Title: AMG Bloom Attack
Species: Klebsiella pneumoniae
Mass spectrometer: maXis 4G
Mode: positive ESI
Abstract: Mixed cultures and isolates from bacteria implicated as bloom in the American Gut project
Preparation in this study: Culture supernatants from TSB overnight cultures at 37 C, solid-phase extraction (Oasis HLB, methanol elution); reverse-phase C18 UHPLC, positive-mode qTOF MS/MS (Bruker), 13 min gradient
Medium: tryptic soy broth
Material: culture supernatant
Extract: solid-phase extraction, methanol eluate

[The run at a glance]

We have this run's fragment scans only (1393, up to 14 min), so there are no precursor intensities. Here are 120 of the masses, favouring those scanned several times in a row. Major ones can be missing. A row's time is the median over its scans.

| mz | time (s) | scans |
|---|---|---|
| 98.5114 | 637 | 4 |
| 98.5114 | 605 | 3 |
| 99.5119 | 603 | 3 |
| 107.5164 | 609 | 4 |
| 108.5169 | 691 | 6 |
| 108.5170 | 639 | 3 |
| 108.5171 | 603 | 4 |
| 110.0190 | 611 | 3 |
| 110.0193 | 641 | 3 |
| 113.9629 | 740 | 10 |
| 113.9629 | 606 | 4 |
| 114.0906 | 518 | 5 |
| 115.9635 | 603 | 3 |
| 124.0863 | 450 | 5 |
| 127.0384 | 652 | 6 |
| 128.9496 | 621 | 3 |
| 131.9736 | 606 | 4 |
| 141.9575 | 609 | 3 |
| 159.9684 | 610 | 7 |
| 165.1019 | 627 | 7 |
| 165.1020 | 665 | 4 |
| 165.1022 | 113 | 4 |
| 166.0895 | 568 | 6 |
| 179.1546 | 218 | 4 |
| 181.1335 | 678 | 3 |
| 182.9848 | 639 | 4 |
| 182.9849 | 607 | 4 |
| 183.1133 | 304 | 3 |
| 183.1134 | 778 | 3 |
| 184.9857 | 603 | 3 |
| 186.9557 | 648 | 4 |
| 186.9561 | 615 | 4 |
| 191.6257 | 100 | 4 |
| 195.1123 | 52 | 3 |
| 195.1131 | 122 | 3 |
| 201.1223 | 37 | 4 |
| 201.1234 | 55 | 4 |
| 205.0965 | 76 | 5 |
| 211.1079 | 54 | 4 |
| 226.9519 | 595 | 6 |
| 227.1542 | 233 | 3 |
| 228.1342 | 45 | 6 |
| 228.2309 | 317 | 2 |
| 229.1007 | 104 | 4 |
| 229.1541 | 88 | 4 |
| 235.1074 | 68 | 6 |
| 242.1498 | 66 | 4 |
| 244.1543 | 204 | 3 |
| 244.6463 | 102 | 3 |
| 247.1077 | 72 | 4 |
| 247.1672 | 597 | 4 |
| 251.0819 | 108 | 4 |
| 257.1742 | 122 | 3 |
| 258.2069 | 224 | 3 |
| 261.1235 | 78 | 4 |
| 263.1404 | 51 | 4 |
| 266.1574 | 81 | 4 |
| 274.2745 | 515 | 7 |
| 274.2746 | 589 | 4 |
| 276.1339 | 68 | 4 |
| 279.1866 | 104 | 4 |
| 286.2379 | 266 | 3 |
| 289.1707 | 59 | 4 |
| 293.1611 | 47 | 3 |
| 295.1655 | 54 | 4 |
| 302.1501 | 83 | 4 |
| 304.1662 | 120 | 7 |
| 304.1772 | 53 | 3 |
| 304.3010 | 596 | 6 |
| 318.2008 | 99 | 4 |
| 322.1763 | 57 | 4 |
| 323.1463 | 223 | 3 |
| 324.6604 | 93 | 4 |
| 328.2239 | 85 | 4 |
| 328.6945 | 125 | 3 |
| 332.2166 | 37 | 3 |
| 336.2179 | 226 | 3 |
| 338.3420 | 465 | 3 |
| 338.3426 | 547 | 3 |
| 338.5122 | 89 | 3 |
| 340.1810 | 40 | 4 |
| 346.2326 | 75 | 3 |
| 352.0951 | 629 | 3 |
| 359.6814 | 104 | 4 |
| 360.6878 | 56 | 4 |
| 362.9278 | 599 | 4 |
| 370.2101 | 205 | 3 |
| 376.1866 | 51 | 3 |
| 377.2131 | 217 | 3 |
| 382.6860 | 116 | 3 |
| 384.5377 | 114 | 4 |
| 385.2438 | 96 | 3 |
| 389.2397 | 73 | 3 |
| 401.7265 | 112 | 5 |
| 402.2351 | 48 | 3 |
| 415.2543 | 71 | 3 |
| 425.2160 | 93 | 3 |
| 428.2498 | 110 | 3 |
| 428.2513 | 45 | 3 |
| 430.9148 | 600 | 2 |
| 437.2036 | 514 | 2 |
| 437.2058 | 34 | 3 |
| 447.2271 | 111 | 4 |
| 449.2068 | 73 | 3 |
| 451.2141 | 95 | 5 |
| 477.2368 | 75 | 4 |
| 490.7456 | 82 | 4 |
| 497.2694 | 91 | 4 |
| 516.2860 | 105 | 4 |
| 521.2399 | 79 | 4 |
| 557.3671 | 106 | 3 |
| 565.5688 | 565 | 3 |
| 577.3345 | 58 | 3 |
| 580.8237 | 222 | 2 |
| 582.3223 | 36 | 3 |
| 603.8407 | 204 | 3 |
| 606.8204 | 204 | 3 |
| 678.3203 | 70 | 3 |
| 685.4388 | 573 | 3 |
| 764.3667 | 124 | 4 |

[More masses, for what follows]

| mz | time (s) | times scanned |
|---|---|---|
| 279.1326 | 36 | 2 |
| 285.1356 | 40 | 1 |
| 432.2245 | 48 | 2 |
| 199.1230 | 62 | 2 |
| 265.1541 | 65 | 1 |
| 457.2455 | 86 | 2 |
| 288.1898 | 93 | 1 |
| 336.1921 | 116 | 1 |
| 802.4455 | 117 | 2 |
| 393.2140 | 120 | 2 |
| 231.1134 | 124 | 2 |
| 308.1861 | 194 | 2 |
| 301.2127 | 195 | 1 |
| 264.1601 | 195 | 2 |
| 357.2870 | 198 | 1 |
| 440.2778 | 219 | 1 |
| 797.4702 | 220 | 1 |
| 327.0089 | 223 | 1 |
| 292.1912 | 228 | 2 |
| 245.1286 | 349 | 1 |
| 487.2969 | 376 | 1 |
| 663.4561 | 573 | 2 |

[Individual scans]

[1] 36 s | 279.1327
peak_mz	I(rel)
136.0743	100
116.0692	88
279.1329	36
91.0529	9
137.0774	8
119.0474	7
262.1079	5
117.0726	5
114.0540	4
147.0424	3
[M+H]+, C14H18N2O4, OC(=O)C1CCCN1C(=O)C(N)Cc1ccc(O)cc1, tyrosyl-proline [level 2]

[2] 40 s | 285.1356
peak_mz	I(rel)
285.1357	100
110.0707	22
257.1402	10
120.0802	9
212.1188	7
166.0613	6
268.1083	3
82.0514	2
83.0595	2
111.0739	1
Losses from the precursor: NH3 to 268.1083, CO to 257.1402. Likely CYCLO(-HIS-PHE), O=C1NC(Cc2cnc[nH]2)C(=O)NC1Cc1ccccc1 or a close isomer (C15H16N4O2, [M+H]+).

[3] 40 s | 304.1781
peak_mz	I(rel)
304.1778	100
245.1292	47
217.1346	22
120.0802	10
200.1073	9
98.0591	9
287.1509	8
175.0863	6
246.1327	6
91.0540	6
Losses from the precursor: NH3 to 287.1509. Likely N=C(N)NCCCC1NC(=O)C(Cc2ccccc2)NC1=O or a close isomer (C15H21N5O2, [M+H]+). Class: Carboxylic acids and derivatives.

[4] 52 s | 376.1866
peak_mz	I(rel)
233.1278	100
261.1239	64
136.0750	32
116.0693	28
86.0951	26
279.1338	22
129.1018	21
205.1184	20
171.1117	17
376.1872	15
Likely Pro-Tyr-Pro, O=C(NC(Cc1ccc(O)cc1)C(=O)N1CCCC1C(=O)O)C1CCCN1 or a close isomer (C19H25N3O5, [M+H]+).

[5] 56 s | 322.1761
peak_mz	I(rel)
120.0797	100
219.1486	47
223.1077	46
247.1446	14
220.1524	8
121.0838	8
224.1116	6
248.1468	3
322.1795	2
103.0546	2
Losses from the precursor: C2H5NO2 to 247.1446. Likely Val-Phe-Gly, CC(C)C(N)C(=O)NC(Cc1ccccc1)C(=O)NCC(=O)O or a close isomer (C16H23N3O4, [M+H]+).

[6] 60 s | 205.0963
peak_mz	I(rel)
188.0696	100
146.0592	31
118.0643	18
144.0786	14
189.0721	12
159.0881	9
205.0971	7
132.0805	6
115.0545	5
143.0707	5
C11H12N2O2, seen as [M+H]+. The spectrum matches Tryptophan, NC(Cc1c[nH]c2ccccc12)C(=O)O (MSI level 2). Ambiguous: O=C(O)CNCc1c[nH]c2ccccc12 fits too.

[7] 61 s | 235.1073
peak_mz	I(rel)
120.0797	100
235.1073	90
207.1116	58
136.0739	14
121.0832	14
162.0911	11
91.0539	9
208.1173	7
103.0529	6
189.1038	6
Losses from the precursor: CO to 207.1116. Likely CYCLO(-PHE-SER), O=C1NC(Cc2ccccc2)C(=O)NC1CO or a close isomer (C12H14N2O3, [M+H]+). Class: Carboxylic acids and derivatives.

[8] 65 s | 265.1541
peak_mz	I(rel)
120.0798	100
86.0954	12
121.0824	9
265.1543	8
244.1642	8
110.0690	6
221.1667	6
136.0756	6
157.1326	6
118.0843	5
Likely Phenylalanylvaline, CC(C)C(NC(=O)C(N)Cc1ccccc1)C(=O)O or a close isomer (C14H20N2O3, [M+H]+).

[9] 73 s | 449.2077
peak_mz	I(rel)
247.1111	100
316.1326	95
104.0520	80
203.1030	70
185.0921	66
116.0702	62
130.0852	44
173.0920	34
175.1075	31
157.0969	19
Likely CSCCC(NC(=O)C(NC(=O)C(N)C(C)O)C(C)O)C(=O)N1CCCC1C(=O)O or a close isomer (C18H32N4O7S, [M+H]+).

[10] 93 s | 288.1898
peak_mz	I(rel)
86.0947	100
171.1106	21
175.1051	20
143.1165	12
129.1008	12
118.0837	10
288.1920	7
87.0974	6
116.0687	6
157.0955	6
Tentatively Ile-Gly-Val, CCC(C)C(N)C(=O)NCC(=O)NC(C(=O)O)C(C)C or a related isomer (C13H25N3O4, [M+H]+).

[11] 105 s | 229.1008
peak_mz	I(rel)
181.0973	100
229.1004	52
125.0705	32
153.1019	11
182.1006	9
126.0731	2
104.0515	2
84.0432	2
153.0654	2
Losses from the precursor: CH4S to 181.0973. Tentatively cyclo(methionylpropyl), CSCCC1NC(=O)C2CCCN2C1=O or a related isomer (C10H16N2O2S, [M+H]+).

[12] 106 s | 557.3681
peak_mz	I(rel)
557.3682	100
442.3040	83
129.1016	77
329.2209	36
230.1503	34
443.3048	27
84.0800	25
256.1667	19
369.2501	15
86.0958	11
Tentatively CCC(C)C(NC(=O)C(NC(=O)C(CCCCN)NC(=O)C(N)C(C)O)C(C)C)C(=O)N1CCCC1C(=O)O or a related isomer (C26H48N6O7, [M+H]+).
Ranked candidates for C26H48N6O7 [M+H]+:
CCC(C)C(NC(=O)C(NC(=O)C(CCCCN)NC(=O)C(N)C(C)O)C(C)C)C(=O)N1CCCC1C(=O)O: 0.16
other: 0.84

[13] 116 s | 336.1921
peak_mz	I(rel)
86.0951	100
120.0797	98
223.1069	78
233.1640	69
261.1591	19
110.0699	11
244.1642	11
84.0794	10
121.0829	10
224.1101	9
Losses from the precursor: C2H5NO2 to 261.1591. Tentatively Leu-Phe-Gly, CC(C)CC(N)C(=O)NC(Cc1ccccc1)C(=O)NCC(=O)O or a related isomer (C17H25N3O4, [M+H]+).
Ranked candidates for C17H25N3O4 [M+H]+:
Leu-Phe-Gly, CC(C)CC(N)C(=O)NC(Cc1ccccc1)C(=O)NCC(=O)O: 0.38
Ile-Phe-Gly, CCC(C)C(N)C(=O)NC(Cc1ccccc1)C(=O)NCC(=O)O: 0.07
other: 0.55

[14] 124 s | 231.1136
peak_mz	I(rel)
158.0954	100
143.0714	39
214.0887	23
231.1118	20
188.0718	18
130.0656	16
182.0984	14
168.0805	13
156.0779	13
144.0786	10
C13H14N2O2, [M+H]+: Tetrahydroharman-3-carboxylic acid or an isomer (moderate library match). CC1NC(C(=O)O)Cc2c1[nH]c1ccccc21

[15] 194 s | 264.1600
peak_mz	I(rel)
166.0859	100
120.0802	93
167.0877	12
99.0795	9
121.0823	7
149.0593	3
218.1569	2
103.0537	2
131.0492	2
Level 2: Phe-C6:0 | C15H21NO3 | [M+H]+ | CCCCCC(=O)NC(Cc1ccccc1)C(=O)O

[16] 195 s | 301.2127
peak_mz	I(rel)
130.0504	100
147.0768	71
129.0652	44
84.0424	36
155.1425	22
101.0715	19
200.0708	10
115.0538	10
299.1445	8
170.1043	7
Tentatively Gln-C10:0, CCCCCCCCCC(=O)NC(CCC(N)=O)C(=O)O or a related isomer (C15H28N2O4, [M+H]+).
Ranked candidates for C15H28N2O4 [M+H]+:
Gln-C10:0, CCCCCCCCCC(=O)NC(CCC(N)=O)C(=O)O: 0.22
other: 0.78

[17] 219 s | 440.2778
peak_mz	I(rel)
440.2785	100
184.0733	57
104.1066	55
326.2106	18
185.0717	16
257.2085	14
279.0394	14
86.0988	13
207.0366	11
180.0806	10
[M+H]+ of LPC 12:0, C20H42NO7P (rule-based lipid annotation).

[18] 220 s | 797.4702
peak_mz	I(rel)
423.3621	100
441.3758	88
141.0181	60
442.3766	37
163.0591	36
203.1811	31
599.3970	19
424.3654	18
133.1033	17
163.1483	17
Tentatively Soyasaponin III, CC1(C)CC(O)C2(C)CCC3(C)C(=CCC4C5(C)CCC(OC6OC(C(=O)O)C(O)C(O)C6OC6OC(CO)C(O)C(O)C6O)C(C)(CO)C5CCC43C)C2C1 or a related isomer (C42H68O14, [M+H]+).

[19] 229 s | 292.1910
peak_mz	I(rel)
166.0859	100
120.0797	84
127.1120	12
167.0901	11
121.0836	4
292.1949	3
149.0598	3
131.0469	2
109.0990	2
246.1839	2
Level 2: Phe-C8:0 | C17H25NO3 | [M+H]+ | CCCCCCCC(=O)NC(Cc1ccccc1)C(=O)O

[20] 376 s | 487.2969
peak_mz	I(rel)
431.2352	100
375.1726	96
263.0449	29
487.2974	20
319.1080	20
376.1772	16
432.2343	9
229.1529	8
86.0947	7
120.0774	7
Losses from the precursor: C4H8 to 431.2352. [M+H]+ of C29H43O4P; best candidate, uncertain: CC(C)(C)c1cc2c(c(C(C)(C)C)c1)OP(=O)(O)Oc1c(cc(C(C)(C)C)cc1C(C)(C)C)C2.
Ranked candidates for C29H43O4P [M+H]+:
CC(C)(C)c1cc2c(c(C(C)(C)C)c1)OP(=O)(O)Oc1c(cc(C(C)(C)C)cc1C(C)(C)C)C2: 0.52
COP1(=O)Oc2c(cc(C(C)(C)C)cc2C(C)(C)C)-c2cc(C(C)(C)C)cc(C(C)(C)C)c2O1: 0.03
CC(C)(C)c1cc(C(C)(C)C)c2cc1Cc1cc(c(C(C)(C)C)cc1C(C)(C)C)OP(=O)(O)O2: 0.03
other: 0.42

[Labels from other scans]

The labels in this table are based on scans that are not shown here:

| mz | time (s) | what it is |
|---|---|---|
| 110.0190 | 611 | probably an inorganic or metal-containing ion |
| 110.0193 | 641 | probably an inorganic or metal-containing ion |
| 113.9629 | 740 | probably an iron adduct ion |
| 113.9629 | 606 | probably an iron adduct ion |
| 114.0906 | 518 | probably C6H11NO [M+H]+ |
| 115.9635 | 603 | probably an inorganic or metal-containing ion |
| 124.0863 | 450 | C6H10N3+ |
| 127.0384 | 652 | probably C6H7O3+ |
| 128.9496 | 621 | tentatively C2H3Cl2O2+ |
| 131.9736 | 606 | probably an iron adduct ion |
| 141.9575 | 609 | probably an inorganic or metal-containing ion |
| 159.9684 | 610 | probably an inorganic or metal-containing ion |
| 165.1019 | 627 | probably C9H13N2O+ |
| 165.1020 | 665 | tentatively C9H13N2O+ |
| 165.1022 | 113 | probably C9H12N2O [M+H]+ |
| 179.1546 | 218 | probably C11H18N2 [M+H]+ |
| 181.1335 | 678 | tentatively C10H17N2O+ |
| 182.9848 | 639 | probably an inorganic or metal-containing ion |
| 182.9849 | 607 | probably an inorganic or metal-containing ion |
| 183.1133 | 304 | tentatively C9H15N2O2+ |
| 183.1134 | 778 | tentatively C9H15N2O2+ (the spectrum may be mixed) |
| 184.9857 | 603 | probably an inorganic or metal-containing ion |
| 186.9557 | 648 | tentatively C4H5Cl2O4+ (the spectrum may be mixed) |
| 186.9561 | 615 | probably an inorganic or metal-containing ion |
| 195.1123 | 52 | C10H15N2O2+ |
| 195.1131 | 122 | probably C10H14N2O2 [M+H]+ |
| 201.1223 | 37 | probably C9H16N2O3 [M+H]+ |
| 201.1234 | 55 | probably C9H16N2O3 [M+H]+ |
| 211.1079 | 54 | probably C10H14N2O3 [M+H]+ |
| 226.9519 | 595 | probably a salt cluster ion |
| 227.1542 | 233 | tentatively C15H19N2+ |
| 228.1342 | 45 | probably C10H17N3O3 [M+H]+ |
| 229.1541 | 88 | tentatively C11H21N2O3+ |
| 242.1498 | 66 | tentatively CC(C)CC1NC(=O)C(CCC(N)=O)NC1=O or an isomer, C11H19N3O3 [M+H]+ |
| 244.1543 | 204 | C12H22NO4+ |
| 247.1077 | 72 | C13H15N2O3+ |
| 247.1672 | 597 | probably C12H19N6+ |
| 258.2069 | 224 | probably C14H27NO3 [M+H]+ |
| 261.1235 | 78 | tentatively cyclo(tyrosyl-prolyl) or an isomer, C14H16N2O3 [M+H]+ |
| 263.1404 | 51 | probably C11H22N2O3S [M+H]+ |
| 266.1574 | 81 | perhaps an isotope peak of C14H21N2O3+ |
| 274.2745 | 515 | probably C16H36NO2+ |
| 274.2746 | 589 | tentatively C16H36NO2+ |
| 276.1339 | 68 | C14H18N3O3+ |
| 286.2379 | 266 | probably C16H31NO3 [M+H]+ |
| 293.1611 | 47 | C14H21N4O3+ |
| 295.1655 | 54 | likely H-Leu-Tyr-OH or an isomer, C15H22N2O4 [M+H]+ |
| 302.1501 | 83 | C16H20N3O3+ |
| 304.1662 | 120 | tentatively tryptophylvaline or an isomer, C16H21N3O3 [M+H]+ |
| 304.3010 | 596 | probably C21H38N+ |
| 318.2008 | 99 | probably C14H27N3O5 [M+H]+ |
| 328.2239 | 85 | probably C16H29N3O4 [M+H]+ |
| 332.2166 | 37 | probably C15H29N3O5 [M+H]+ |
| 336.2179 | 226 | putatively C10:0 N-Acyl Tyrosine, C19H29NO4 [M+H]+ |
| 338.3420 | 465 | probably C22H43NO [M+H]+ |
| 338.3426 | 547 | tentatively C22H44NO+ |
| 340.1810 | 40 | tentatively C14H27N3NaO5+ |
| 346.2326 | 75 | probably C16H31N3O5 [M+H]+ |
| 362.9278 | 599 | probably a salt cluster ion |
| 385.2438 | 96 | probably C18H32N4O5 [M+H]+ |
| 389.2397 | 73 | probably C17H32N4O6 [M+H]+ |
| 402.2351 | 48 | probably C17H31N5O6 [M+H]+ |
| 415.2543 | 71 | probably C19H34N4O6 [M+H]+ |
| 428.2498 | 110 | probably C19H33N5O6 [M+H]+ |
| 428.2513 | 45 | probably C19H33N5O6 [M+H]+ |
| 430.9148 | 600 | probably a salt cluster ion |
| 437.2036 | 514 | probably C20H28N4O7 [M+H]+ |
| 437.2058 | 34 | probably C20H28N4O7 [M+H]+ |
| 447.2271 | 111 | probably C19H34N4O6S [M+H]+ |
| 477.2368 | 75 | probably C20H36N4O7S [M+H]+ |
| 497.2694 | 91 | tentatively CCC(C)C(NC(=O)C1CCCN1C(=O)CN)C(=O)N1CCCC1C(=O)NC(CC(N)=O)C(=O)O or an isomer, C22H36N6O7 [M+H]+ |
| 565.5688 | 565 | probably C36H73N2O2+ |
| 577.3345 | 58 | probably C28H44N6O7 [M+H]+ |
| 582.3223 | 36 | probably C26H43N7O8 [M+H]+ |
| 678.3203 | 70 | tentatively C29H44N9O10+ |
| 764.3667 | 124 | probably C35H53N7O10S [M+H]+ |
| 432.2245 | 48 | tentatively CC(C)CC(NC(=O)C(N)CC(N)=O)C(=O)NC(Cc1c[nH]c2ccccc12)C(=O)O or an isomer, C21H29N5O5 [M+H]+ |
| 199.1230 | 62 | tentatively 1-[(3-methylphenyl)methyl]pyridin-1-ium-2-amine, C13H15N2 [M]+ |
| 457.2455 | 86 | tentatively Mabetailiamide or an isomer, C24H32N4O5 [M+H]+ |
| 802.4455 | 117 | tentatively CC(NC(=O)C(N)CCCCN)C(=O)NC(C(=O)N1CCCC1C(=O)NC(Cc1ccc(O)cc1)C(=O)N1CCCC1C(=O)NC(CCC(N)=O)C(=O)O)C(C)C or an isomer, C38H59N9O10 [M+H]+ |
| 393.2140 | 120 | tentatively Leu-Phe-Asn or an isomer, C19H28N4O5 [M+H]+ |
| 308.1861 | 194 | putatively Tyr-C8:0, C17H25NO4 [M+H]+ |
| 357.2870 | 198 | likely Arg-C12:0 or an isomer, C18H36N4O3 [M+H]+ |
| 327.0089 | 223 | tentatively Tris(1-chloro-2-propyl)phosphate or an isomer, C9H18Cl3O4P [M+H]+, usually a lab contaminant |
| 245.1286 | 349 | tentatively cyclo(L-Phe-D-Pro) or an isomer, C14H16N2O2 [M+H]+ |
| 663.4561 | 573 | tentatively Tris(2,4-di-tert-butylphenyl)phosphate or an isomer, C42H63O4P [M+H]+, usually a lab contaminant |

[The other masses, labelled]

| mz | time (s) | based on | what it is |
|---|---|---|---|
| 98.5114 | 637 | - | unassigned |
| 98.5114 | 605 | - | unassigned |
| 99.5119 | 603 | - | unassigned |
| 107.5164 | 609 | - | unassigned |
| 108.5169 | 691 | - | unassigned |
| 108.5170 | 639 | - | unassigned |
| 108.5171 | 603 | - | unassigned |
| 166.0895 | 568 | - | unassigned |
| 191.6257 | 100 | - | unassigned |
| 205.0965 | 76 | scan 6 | putatively Tryptophan or an isomer, C11H12N2O2 [M+H]+ |
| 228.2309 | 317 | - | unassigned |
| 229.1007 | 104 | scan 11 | tentatively cyclo(methionylpropyl) or an isomer, C10H16N2O2S [M+H]+ |
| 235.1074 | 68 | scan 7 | likely CYCLO(-PHE-SER) or an isomer, C12H14N2O3 [M+H]+ |
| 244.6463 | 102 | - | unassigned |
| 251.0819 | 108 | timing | probably [M+Na]+ of the molecule that gives 229.1007 (tentatively cyclo(methionylpropyl) or an isomer) |
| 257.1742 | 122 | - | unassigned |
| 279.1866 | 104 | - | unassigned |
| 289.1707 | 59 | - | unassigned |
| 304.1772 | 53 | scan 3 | likely N=C(N)NCCCC1NC(=O)C(Cc2ccccc2)NC1=O or an isomer, C15H21N5O2 [M+H]+ |
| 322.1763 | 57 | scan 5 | likely Val-Phe-Gly or an isomer, C16H23N3O4 [M+H]+ |
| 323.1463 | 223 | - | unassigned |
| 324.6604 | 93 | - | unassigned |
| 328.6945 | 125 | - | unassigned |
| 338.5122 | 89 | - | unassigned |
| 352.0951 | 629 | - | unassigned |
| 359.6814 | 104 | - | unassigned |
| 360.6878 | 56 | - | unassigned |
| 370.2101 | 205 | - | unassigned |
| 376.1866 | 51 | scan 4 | likely Pro-Tyr-Pro or an isomer, C19H25N3O5 [M+H]+ |
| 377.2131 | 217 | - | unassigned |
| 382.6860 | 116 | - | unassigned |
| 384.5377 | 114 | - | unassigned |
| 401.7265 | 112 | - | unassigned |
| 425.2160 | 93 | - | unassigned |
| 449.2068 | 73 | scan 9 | likely CSCCC(NC(=O)C(NC(=O)C(N)C(C)O)C(C)O)C(=O)N1CCCC1C(=O)O or an isomer, C18H32N4O7S [M+H]+ |
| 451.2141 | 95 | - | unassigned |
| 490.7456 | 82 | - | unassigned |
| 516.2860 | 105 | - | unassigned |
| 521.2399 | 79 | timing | probably [2M+H]+ of the molecule that gives 261.1235 (tentatively cyclo(tyrosyl-prolyl) or an isomer) |
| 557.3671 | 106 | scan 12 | tentatively CCC(C)C(NC(=O)C(NC(=O)C(CCCCN)NC(=O)C(N)C(C)O)C(C)C)C(=O)N1CCCC1C(=O)O or an isomer, C26H48N6O7 [M+H]+ |
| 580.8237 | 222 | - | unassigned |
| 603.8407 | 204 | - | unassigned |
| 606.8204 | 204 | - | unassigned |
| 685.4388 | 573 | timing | probably [M+Na]+ of the molecule that gives 663.4561 (tentatively Tris(2,4-di-tert-butylphenyl)phosphate or an isomer), usually a lab contaminant |
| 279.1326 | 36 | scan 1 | putatively tyrosyl-proline, C14H18N2O4 [M+H]+ |
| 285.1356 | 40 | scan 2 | likely CYCLO(-HIS-PHE) or an isomer, C15H16N4O2 [M+H]+ |
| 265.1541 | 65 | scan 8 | likely Phenylalanylvaline or an isomer, C14H20N2O3 [M+H]+ |
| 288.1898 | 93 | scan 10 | tentatively Ile-Gly-Val or an isomer, C13H25N3O4 [M+H]+ |
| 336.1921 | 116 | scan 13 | tentatively Leu-Phe-Gly or an isomer, C17H25N3O4 [M+H]+ |
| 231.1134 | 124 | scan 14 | tentatively Tetrahydroharman-3-carboxylic acid or an isomer, C13H14N2O2 [M+H]+ |
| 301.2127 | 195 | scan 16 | tentatively Gln-C10:0 or an isomer, C15H28N2O4 [M+H]+ |
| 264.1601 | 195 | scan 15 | putatively Phe-C6:0, C15H21NO3 [M+H]+ |
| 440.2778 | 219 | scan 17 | LPC 12:0, C20H42NO7P [M+H]+ |
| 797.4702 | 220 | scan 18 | tentatively Soyasaponin III or an isomer, C42H68O14 [M+H]+ |
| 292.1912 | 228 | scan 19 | putatively Phe-C8:0, C17H25NO3 [M+H]+ |
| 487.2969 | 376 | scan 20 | tentatively CC(C)(C)c1cc2c(c(C(C)(C)C)c1)OP(=O)(O)Oc1c(cc(C(C)(C)C)cc1C(C)(C)C)C2, C29H43O4P [M+H]+, usually a lab contaminant |

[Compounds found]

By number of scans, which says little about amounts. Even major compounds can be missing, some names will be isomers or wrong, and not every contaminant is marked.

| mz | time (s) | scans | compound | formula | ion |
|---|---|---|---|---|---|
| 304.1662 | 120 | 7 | tentatively tryptophylvaline or an isomer | C16H21N3O3 | [M+H]+ |
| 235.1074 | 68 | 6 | likely CYCLO(-PHE-SER) or an isomer | C12H14N2O3 | [M+H]+ |
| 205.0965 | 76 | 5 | putatively Tryptophan or an isomer | C11H12N2O2 | [M+H]+ |
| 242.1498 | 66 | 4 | tentatively CC(C)CC1NC(=O)C(CCC(N)=O)NC1=O or an isomer | C11H19N3O3 | [M+H]+ |
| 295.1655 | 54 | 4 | likely H-Leu-Tyr-OH or an isomer | C15H22N2O4 | [M+H]+ |
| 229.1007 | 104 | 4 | tentatively cyclo(methionylpropyl) or an isomer | C10H16N2O2S | [M+H]+ |
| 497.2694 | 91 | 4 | tentatively CCC(C)C(NC(=O)C1CCCN1C(=O)CN)C(=O)N1CCCC1C(=O)NC(CC(N)=O)C(=O)O or an isomer | C22H36N6O7 | [M+H]+ |
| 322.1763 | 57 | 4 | likely Val-Phe-Gly or an isomer | C16H23N3O4 | [M+H]+ |
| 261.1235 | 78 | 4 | tentatively cyclo(tyrosyl-prolyl) or an isomer | C14H16N2O3 | [M+H]+ |
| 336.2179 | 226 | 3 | putatively C10:0 N-Acyl Tyrosine | C19H29NO4 | [M+H]+ |
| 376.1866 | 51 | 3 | likely Pro-Tyr-Pro or an isomer | C19H25N3O5 | [M+H]+ |
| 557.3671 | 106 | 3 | tentatively CCC(C)C(NC(=O)C(NC(=O)C(CCCCN)NC(=O)C(N)C(C)O)C(C)C)C(=O)N1CCCC1C(=O)O or an isomer | C26H48N6O7 | [M+H]+ |
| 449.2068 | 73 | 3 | likely CSCCC(NC(=O)C(NC(=O)C(N)C(C)O)C(C)O)C(=O)N1CCCC1C(=O)O or an isomer | C18H32N4O7S | [M+H]+ |
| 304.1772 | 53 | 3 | likely N=C(N)NCCCC1NC(=O)C(Cc2ccccc2)NC1=O or an isomer | C15H21N5O2 | [M+H]+ |
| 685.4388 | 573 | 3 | tentatively Tris(2,4-di-tert-butylphenyl)phosphate or an isomer, usually a lab contaminant | C42H63O4P | probably [M+Na]+ |
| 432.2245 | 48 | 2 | tentatively CC(C)CC(NC(=O)C(N)CC(N)=O)C(=O)NC(Cc1c[nH]c2ccccc12)C(=O)O or an isomer | C21H29N5O5 | [M+H]+ |
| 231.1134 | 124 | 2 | tentatively Tetrahydroharman-3-carboxylic acid or an isomer | C13H14N2O2 | [M+H]+ |
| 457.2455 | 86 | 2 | tentatively Mabetailiamide or an isomer | C24H32N4O5 | [M+H]+ |
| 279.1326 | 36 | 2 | putatively tyrosyl-proline | C14H18N2O4 | [M+H]+ |
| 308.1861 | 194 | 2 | putatively Tyr-C8:0 | C17H25NO4 | [M+H]+ |
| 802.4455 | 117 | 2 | tentatively CC(NC(=O)C(N)CCCCN)C(=O)NC(C(=O)N1CCCC1C(=O)NC(Cc1ccc(O)cc1)C(=O)N1CCCC1C(=O)NC(CCC(N)=O)C(=O)O)C(C)C or an isomer | C38H59N9O10 | [M+H]+ |
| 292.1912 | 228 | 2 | putatively Phe-C8:0 | C17H25NO3 | [M+H]+ |
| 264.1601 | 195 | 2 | putatively Phe-C6:0 | C15H21NO3 | [M+H]+ |
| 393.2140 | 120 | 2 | tentatively Leu-Phe-Asn or an isomer | C19H28N4O5 | [M+H]+ |
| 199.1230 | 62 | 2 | tentatively 1-[(3-methylphenyl)methyl]pyridin-1-ium-2-amine | C13H15N2 | [M]+ |
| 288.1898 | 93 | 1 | tentatively Ile-Gly-Val or an isomer | C13H25N3O4 | [M+H]+ |
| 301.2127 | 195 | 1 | tentatively Gln-C10:0 or an isomer | C15H28N2O4 | [M+H]+ |
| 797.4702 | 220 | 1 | tentatively Soyasaponin III or an isomer | C42H68O14 | [M+H]+ |
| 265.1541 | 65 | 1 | likely Phenylalanylvaline or an isomer | C14H20N2O3 | [M+H]+ |
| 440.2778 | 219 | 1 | LPC 12:0 | C20H42NO7P | [M+H]+ |
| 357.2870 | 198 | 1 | likely Arg-C12:0 or an isomer | C18H36N4O3 | [M+H]+ |
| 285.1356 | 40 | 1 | likely CYCLO(-HIS-PHE) or an isomer | C15H16N4O2 | [M+H]+ |
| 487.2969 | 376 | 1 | tentatively CC(C)(C)c1cc2c(c(C(C)(C)C)c1)OP(=O)(O)Oc1c(cc(C(C)(C)C)cc1C(C)(C)C)C2, usually a lab contaminant | C29H43O4P | [M+H]+ |
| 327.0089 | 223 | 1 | tentatively Tris(1-chloro-2-propyl)phosphate or an isomer, usually a lab contaminant | C9H18Cl3O4P | [M+H]+ |
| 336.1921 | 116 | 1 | tentatively Leu-Phe-Gly or an isomer | C17H25N3O4 | [M+H]+ |
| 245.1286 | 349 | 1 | tentatively cyclo(L-Phe-D-Pro) or an isomer | C14H16N2O2 | [M+H]+ |